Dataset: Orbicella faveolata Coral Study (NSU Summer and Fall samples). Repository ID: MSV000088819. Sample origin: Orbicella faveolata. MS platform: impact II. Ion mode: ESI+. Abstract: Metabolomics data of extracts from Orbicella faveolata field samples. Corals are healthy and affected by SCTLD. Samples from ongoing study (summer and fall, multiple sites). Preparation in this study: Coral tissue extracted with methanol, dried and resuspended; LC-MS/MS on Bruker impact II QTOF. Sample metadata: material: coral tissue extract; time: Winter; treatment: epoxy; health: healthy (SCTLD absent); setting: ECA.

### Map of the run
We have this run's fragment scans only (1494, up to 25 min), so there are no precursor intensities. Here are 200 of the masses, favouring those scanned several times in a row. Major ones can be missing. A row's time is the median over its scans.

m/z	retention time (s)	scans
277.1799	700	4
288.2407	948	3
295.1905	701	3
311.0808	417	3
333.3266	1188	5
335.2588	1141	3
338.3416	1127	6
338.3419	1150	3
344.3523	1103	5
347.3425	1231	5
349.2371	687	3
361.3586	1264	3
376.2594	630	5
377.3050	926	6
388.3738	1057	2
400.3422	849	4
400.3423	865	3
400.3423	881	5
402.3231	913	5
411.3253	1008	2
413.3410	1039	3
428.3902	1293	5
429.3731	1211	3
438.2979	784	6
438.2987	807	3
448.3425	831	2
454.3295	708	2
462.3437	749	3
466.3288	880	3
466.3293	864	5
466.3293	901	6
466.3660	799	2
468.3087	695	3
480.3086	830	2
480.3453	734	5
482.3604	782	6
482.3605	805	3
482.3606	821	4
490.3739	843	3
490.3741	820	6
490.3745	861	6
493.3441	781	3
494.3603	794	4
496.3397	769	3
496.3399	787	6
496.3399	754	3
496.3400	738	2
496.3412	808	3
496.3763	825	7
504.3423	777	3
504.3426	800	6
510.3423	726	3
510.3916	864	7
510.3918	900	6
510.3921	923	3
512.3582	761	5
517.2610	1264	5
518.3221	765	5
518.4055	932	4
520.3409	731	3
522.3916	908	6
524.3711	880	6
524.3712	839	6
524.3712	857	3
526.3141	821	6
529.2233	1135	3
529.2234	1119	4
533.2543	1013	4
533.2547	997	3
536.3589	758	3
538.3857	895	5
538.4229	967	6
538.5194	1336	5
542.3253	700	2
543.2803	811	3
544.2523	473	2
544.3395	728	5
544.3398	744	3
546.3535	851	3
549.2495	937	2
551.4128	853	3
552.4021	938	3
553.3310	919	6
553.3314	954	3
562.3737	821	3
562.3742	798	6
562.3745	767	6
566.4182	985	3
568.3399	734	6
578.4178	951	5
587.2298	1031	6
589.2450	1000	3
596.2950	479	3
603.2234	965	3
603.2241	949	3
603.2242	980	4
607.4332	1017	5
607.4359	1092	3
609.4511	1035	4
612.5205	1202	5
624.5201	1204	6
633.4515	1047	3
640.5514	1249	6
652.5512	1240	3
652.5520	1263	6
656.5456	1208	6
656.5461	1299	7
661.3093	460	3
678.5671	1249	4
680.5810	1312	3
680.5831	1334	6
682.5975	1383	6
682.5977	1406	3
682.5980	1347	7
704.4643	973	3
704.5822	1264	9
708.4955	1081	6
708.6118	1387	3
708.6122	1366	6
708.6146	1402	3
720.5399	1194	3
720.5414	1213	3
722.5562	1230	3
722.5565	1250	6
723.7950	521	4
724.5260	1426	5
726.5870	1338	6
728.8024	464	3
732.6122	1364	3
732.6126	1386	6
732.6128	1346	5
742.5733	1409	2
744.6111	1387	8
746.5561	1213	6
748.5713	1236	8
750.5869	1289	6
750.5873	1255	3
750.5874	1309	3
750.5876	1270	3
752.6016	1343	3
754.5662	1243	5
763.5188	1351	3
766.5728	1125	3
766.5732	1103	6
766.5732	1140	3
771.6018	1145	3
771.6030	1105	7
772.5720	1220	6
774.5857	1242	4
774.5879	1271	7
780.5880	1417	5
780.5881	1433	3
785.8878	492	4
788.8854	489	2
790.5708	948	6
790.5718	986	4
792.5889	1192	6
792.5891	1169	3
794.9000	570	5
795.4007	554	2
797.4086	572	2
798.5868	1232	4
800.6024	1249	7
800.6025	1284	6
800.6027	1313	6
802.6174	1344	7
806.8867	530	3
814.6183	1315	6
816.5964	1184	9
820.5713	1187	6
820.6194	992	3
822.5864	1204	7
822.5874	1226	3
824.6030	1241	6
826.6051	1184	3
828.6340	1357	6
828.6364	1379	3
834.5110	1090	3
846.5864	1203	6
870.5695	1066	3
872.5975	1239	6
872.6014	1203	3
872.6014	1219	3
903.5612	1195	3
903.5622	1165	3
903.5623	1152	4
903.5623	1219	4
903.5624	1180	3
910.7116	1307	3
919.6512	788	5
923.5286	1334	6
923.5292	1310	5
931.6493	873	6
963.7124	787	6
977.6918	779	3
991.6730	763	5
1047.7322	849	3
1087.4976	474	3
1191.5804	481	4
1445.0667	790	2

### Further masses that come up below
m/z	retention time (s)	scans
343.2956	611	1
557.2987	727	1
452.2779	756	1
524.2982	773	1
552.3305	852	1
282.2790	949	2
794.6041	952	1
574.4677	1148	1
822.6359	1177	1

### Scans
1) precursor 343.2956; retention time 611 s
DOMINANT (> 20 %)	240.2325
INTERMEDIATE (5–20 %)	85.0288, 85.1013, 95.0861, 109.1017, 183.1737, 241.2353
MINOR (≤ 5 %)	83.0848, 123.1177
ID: [M+H]+ of C19H38N2O3. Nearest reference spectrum Lauramidopropyl betaine, CCCCCCCCCCCC(=O)NCCC[N+](C)(C)CC(=O)[O-]; the fit is partial, so an isomer is as likely. Chain, branch and double-bond positions are not determined. Compound class: Organic acids and derivatives / Carboxylic acids and derivatives.

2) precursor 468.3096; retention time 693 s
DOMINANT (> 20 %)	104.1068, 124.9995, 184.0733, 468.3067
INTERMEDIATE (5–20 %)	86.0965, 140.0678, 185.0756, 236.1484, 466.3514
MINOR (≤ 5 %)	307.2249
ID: [M+H]+ of LPC 14:0, C22H46NO7P (rule-based lipid annotation).

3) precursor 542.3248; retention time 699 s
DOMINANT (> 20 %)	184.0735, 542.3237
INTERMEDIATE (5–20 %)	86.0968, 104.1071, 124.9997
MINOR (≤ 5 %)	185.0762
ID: Level 3: LPC 20:5 | C28H48NO7P | [M+H]+.

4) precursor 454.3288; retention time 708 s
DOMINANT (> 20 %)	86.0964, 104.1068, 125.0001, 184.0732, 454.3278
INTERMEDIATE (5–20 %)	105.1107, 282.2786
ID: Likely the lipid LPC O-14:0 (C22H48NO6P, [M+H]+). (p = 0.80)

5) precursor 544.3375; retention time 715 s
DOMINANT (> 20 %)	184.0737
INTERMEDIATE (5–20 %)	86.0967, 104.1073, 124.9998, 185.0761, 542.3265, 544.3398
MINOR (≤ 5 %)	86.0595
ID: lysophosphatidylcholine; LPC 20:4; C28H50NO7P; [M+H]+.

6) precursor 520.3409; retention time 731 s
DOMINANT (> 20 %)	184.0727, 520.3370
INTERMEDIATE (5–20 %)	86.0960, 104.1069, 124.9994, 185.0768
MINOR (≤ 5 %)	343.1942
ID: LPC 18:2, C26H50NO7P, [M+H]+; lysophosphatidylcholine by its class-specific fragments.

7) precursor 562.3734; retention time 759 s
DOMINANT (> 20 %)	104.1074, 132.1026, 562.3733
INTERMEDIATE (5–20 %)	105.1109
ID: Fragments: 132.1026 C6H14NO2+, 104.1074 C5H14NO+. [M+H]+ of C32H51NO7; probably LDGCC 22:6, CCC=CCC=CCC=CCC=CCC=CCC=CCCC(=O)OCC(O)COC(OCC[N+](C)(C)C)C(=O)[O-] or a near isomer. (p = 0.80)

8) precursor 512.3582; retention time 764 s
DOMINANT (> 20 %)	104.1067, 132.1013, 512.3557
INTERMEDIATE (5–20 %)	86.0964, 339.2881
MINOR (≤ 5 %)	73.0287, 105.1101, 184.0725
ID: Tentatively LDGCC 18:3, CCC=CCC=CCC=CCCCCCCCC(=O)OCC(O)COC(OCC[N+](C)(C)C)C(=O)[O-] or a related isomer (C28H49NO7, [M+H]+). This scan alone may not settle the call. (p = 0.69).
Chance of each structure for C28H49NO7 [M+H]+: LDGCC 18:3, CCC=CCC=CCC=CCCCCCCCC(=O)OCC(O)COC(OCC[N+](C)(C)C)C(=O)[O-] (25%) | none of these (75%)

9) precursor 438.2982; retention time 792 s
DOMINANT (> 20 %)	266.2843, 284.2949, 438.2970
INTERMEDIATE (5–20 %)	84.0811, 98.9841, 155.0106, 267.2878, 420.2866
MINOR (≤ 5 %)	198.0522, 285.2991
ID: Neutral losses: H2O (water) to 420.2866. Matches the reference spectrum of LPE O-16:1: C21H44NO6P, ion [M+H]+. Compound class: ether lysophosphatidylethanolamine.

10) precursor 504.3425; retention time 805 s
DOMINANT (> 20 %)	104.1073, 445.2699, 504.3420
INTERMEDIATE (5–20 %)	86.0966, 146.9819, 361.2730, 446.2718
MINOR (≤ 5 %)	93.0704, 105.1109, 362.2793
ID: Neutral losses: C3H9N to 445.2699. A weak lead: LPC O-16:0, C24H52NO6P, [M+Na]+. (p = 0.59)

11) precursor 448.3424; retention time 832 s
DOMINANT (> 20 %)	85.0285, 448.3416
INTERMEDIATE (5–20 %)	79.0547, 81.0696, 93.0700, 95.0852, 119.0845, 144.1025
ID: Level 3: C27H45NO4 | [M+H]+ | CAR 20:4 or isomer. Compound class: acylcarnitine.

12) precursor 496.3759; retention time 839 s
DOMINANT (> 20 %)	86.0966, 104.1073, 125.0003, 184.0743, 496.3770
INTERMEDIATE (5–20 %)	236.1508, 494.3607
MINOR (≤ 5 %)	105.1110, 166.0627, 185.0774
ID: Likely the lipid LPC O-17:0 (C25H54NO6P, [M+H]+). (p = 0.79)

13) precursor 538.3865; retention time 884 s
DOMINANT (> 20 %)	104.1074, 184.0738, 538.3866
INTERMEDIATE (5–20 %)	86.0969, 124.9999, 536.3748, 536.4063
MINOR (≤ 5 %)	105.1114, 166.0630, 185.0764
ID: Lipid: LPC 19:0 (C27H56NO7P, [M+H]+).

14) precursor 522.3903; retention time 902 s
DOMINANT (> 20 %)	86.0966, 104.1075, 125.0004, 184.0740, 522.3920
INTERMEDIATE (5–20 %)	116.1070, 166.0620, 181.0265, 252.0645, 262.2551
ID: Fragments: 125.0004 C2H6O4P+, 104.1075 C5H14NO+, 86.0966 C5H12N+. Lipid LPC O-19:1 (C27H56NO6P, [M+H]+); chains and positions are not fixed. (p = 0.91)

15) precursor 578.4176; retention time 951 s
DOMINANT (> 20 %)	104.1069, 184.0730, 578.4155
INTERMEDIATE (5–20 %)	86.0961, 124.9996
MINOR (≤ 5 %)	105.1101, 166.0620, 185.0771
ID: Lipid: LPC 22:1 (C30H60NO7P, [M+H]+).

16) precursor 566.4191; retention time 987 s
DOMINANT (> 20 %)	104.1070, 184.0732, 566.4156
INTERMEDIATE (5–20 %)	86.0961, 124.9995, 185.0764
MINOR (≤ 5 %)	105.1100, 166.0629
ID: Lipid: LPC 21:0 (C29H60NO7P, [M+H]+).

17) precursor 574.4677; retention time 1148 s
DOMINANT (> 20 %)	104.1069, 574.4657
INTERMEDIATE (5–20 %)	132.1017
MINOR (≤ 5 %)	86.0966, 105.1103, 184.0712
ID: Tentatively CCCCCCCCCCCCCCCCCCCCCC(=O)OCC(O)COC(OCC[N+](C)(C)C)C(=O)[O-] or a related isomer (C32H63NO7, [M+H]+). (p = 0.53) Likely class: Organonitrogen compounds.

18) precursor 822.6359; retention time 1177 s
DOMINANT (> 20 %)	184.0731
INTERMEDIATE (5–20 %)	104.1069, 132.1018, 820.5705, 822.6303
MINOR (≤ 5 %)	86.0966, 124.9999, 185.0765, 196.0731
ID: Level 3: PC O-40:5 | C48H88NO7P | [M+H]+.

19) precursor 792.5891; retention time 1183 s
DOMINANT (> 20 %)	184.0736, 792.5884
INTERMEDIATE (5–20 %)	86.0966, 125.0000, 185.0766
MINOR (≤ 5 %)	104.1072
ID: ether phosphatidylcholine; PC O-38:6; C46H82NO7P; [M+H]+.

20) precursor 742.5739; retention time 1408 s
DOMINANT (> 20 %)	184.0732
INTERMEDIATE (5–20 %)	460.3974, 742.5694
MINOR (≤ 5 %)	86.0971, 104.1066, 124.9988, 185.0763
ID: Level 3: PC O-34:3 | C42H80NO7P | [M+H]+. Only the total of carbons and double bonds is known.

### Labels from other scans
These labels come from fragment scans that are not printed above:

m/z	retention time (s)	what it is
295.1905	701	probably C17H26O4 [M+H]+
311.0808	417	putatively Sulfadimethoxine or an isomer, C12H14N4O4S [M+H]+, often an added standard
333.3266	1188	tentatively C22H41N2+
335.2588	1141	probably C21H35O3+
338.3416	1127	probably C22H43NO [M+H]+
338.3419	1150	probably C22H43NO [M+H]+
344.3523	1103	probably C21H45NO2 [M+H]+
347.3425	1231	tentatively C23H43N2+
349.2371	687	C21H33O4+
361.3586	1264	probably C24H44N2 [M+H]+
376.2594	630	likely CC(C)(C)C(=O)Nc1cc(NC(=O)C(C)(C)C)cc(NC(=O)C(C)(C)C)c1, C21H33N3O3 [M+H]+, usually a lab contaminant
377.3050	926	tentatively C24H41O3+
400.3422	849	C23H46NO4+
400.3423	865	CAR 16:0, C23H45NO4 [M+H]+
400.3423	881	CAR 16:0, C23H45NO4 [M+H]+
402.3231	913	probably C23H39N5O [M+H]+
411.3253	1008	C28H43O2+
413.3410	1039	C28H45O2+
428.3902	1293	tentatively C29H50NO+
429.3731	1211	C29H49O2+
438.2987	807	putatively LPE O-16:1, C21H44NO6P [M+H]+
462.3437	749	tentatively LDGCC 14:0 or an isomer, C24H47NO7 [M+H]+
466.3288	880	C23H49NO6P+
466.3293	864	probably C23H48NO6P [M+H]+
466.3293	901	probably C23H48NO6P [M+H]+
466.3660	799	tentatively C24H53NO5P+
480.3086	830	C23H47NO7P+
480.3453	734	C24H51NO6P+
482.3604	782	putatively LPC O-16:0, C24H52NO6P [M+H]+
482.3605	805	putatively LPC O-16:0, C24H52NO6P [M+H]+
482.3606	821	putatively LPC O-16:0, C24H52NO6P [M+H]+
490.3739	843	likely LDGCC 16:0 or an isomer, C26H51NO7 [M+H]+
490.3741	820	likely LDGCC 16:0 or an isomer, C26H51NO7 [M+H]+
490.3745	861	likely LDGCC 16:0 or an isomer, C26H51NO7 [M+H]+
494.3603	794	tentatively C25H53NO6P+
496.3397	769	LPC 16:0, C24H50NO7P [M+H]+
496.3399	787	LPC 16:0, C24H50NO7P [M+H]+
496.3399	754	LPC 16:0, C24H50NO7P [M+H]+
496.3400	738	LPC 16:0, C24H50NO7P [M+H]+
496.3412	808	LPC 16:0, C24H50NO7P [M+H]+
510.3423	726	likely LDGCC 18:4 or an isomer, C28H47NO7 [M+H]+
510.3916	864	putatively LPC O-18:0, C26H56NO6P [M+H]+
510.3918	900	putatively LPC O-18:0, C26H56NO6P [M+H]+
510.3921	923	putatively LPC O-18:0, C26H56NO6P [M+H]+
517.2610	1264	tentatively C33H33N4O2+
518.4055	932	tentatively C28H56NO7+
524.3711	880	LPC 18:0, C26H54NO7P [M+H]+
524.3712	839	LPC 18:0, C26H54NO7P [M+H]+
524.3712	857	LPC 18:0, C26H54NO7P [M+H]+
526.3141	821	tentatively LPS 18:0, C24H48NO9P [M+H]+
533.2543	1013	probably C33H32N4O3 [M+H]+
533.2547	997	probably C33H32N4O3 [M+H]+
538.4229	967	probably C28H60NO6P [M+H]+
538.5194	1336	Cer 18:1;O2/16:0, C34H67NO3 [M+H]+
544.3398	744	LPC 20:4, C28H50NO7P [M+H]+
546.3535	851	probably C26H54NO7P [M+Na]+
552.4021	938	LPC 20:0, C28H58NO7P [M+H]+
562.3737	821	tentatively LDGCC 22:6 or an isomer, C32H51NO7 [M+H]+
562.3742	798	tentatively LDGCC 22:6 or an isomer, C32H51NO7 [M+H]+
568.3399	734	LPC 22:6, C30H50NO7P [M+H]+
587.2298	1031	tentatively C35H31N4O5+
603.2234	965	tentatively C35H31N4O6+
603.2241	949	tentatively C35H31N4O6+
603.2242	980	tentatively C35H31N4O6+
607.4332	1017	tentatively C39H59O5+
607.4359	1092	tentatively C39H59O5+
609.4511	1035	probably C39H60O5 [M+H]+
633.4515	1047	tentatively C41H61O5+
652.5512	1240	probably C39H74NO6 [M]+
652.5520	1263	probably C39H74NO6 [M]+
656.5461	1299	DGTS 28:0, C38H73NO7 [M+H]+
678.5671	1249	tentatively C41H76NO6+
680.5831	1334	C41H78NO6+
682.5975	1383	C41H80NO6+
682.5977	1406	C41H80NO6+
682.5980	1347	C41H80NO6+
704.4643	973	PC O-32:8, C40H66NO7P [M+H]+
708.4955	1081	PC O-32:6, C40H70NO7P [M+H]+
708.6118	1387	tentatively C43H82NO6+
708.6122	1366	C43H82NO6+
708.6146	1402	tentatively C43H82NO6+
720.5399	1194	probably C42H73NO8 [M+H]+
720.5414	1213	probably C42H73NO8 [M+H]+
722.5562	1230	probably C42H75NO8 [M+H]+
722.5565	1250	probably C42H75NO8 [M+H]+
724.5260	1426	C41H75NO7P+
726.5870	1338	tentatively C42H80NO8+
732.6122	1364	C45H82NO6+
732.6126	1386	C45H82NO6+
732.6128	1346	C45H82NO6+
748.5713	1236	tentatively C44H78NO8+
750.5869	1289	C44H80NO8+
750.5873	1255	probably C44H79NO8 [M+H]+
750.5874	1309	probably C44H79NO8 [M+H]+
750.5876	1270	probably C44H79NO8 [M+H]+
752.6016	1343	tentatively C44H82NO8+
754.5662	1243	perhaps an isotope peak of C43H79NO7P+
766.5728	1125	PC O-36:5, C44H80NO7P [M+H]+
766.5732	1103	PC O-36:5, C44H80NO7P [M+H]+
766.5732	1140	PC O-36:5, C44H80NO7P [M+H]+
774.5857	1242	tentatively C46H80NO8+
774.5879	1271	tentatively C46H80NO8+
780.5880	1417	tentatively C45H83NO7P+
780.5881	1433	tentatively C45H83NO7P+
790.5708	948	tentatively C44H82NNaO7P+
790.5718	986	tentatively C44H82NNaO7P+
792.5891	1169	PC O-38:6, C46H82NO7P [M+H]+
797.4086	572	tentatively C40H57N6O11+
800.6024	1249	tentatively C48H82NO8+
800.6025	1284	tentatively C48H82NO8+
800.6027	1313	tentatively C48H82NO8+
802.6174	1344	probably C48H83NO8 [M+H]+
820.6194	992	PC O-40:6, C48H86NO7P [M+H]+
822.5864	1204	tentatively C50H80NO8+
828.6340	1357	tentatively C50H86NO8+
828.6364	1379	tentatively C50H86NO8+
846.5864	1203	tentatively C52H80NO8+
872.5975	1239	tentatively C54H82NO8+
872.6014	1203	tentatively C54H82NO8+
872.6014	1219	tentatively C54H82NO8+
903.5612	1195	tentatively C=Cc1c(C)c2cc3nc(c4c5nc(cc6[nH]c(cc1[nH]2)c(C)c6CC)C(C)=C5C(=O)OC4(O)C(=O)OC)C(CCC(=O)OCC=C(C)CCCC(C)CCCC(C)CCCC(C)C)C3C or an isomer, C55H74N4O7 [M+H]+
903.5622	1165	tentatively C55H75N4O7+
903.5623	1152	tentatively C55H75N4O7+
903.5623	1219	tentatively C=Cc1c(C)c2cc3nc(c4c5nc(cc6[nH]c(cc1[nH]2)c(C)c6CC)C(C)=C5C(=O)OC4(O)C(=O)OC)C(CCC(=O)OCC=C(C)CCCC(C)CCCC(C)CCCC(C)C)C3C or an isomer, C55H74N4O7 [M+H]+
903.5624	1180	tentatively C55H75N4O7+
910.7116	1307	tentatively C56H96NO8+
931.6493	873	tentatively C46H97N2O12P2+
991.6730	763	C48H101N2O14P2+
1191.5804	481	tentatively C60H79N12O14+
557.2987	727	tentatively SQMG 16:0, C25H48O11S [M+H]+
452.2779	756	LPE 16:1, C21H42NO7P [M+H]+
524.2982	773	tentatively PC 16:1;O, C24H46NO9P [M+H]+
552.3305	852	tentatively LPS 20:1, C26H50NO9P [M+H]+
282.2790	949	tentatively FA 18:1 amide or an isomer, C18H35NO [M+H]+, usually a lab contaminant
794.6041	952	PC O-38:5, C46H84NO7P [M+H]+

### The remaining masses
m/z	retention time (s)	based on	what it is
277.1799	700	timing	probably [M+H-H2O]+ of the molecule that gives 295.1905 (C17H26O4)
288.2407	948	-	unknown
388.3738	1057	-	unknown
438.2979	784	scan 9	putatively LPE O-16:1, C21H44NO6P [M+H]+
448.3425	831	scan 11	tentatively CAR 20:4 or an isomer, C27H45NO4 [M+H]+
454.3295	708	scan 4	likely LPC O-14:0, C22H48NO6P [M+H]+
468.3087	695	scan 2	LPC 14:0, C22H46NO7P [M+H]+
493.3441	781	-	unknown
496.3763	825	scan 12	likely LPC O-17:0, C25H54NO6P [M+H]+
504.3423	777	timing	probably [M+Na]+ of the molecule that gives 482.3604 (putatively LPC O-16:0)
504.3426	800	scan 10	tentatively LPC O-16:0, C24H52NO6P [M+Na]+
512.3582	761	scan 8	tentatively LDGCC 18:3 or an isomer, C28H49NO7 [M+H]+
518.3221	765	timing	probably [M+Na]+ of the molecule that gives 496.3397 (LPC 16:0)
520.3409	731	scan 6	LPC 18:2, C26H50NO7P [M+H]+
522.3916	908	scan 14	LPC O-19:1, C27H56NO6P [M+H]+
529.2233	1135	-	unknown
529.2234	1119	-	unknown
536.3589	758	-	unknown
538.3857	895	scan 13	LPC 19:0, C27H56NO7P [M+H]+
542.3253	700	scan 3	LPC 20:5, C28H48NO7P [M+H]+
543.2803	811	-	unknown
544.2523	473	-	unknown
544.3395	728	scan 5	LPC 20:4, C28H50NO7P [M+H]+
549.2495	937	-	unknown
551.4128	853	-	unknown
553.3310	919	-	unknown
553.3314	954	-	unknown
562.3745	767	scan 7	likely LDGCC 22:6 or an isomer, C32H51NO7 [M+H]+
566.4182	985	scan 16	LPC 21:0, C29H60NO7P [M+H]+
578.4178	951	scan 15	LPC 22:1, C30H60NO7P [M+H]+
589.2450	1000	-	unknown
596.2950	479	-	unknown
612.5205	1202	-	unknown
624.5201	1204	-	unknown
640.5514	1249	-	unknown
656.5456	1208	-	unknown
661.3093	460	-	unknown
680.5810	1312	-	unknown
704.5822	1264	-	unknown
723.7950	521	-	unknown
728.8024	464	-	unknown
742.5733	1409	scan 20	PC O-34:3, C42H80NO7P [M+H]+
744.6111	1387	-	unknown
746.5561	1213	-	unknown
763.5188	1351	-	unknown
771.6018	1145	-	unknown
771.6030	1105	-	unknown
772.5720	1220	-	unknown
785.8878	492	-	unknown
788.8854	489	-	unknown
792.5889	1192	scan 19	PC O-38:6, C46H82NO7P [M+H]+
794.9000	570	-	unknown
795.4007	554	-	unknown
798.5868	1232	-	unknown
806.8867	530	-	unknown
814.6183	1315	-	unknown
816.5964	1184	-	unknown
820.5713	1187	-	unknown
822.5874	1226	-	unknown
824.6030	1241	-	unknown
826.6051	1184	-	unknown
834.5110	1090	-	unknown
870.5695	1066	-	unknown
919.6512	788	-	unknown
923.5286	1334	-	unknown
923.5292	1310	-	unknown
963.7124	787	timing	probably [2M+H]+ of the molecule that gives 482.3604 (putatively LPC O-16:0)
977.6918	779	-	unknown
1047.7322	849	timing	probably [2M+H]+ of the molecule that gives 546.3535 (C26H54NO7P)
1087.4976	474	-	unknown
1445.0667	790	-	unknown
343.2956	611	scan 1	tentatively Lauramidopropyl betaine or an isomer, C19H38N2O3 [M+H]+, usually a lab contaminant
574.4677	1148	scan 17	tentatively CCCCCCCCCCCCCCCCCCCCCC(=O)OCC(O)COC(OCC[N+](C)(C)C)C(=O)[O-] or an isomer, C32H63NO7 [M+H]+
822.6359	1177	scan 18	PC O-40:5, C48H88NO7P [M+H]+

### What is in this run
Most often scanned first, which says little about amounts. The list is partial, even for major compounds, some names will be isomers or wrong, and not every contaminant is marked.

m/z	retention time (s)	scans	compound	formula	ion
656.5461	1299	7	DGTS 28:0	C38H73NO7	[M+H]+
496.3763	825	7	likely LPC O-17:0	C25H54NO6P	[M+H]+
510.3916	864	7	putatively LPC O-18:0	C26H56NO6P	[M+H]+
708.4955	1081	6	PC O-32:6	C40H70NO7P	[M+H]+
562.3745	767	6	likely LDGCC 22:6 or an isomer	C32H51NO7	[M+H]+
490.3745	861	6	likely LDGCC 16:0 or an isomer	C26H51NO7	[M+H]+
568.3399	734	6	LPC 22:6	C30H50NO7P	[M+H]+
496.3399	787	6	LPC 16:0	C24H50NO7P	[M+H]+
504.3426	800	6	tentatively LPC O-16:0	C24H52NO6P	[M+Na]+
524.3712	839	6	LPC 18:0	C26H54NO7P	[M+H]+
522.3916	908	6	LPC O-19:1	C27H56NO6P	[M+H]+
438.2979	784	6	putatively LPE O-16:1	C21H44NO6P	[M+H]+
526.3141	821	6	tentatively LPS 18:0	C24H48NO9P	[M+H]+
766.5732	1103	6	PC O-36:5	C44H80NO7P	[M+H]+
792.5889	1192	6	PC O-38:6	C46H82NO7P	[M+H]+
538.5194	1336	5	Cer 18:1;O2/16:0	C34H67NO3	[M+H]+
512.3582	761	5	tentatively LDGCC 18:3 or an isomer	C28H49NO7	[M+H]+
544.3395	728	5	LPC 20:4	C28H50NO7P	[M+H]+
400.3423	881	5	CAR 16:0	C23H45NO4	[M+H]+
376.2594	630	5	likely CC(C)(C)C(=O)Nc1cc(NC(=O)C(C)(C)C)cc(NC(=O)C(C)(C)C)c1, usually a lab contaminant	C21H33N3O3	[M+H]+
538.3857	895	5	LPC 19:0	C27H56NO7P	[M+H]+
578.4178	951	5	LPC 22:1	C30H60NO7P	[M+H]+
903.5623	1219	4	tentatively C=Cc1c(C)c2cc3nc(c4c5nc(cc6[nH]c(cc1[nH]2)c(C)c6CC)C(C)=C5C(=O)OC4(O)C(=O)OC)C(CCC(=O)OCC=C(C)CCCC(C)CCCC(C)CCCC(C)C)C3C or an isomer	C55H74N4O7	[M+H]+
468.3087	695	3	LPC 14:0	C22H46NO7P	[M+H]+
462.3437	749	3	tentatively LDGCC 14:0 or an isomer	C24H47NO7	[M+H]+
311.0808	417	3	putatively Sulfadimethoxine or an isomer, often an added standard	C12H14N4O4S	[M+H]+
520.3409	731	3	LPC 18:2	C26H50NO7P	[M+H]+
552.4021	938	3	LPC 20:0	C28H58NO7P	[M+H]+
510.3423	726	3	likely LDGCC 18:4 or an isomer	C28H47NO7	[M+H]+
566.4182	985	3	LPC 21:0	C29H60NO7P	[M+H]+
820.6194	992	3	PC O-40:6	C48H86NO7P	[M+H]+
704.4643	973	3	PC O-32:8	C40H66NO7P	[M+H]+
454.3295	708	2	likely LPC O-14:0	C22H48NO6P	[M+H]+
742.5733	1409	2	PC O-34:3	C42H80NO7P	[M+H]+
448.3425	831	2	tentatively CAR 20:4 or an isomer	C27H45NO4	[M+H]+
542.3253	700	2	LPC 20:5	C28H48NO7P	[M+H]+
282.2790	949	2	tentatively FA 18:1 amide or an isomer, usually a lab contaminant	C18H35NO	[M+H]+
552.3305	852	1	tentatively LPS 20:1	C26H50NO9P	[M+H]+
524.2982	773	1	tentatively PC 16:1;O	C24H46NO9P	[M+H]+
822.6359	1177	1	PC O-40:5	C48H88NO7P	[M+H]+
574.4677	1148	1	tentatively CCCCCCCCCCCCCCCCCCCCCC(=O)OCC(O)COC(OCC[N+](C)(C)C)C(=O)[O-] or an isomer	C32H63NO7	[M+H]+
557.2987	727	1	tentatively SQMG 16:0	C25H48O11S	[M+H]+
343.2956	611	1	tentatively Lauramidopropyl betaine or an isomer, usually a lab contaminant	C19H38N2O3	[M+H]+
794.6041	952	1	PC O-38:5	C46H84NO7P	[M+H]+
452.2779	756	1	LPE 16:1	C21H42NO7P	[M+H]+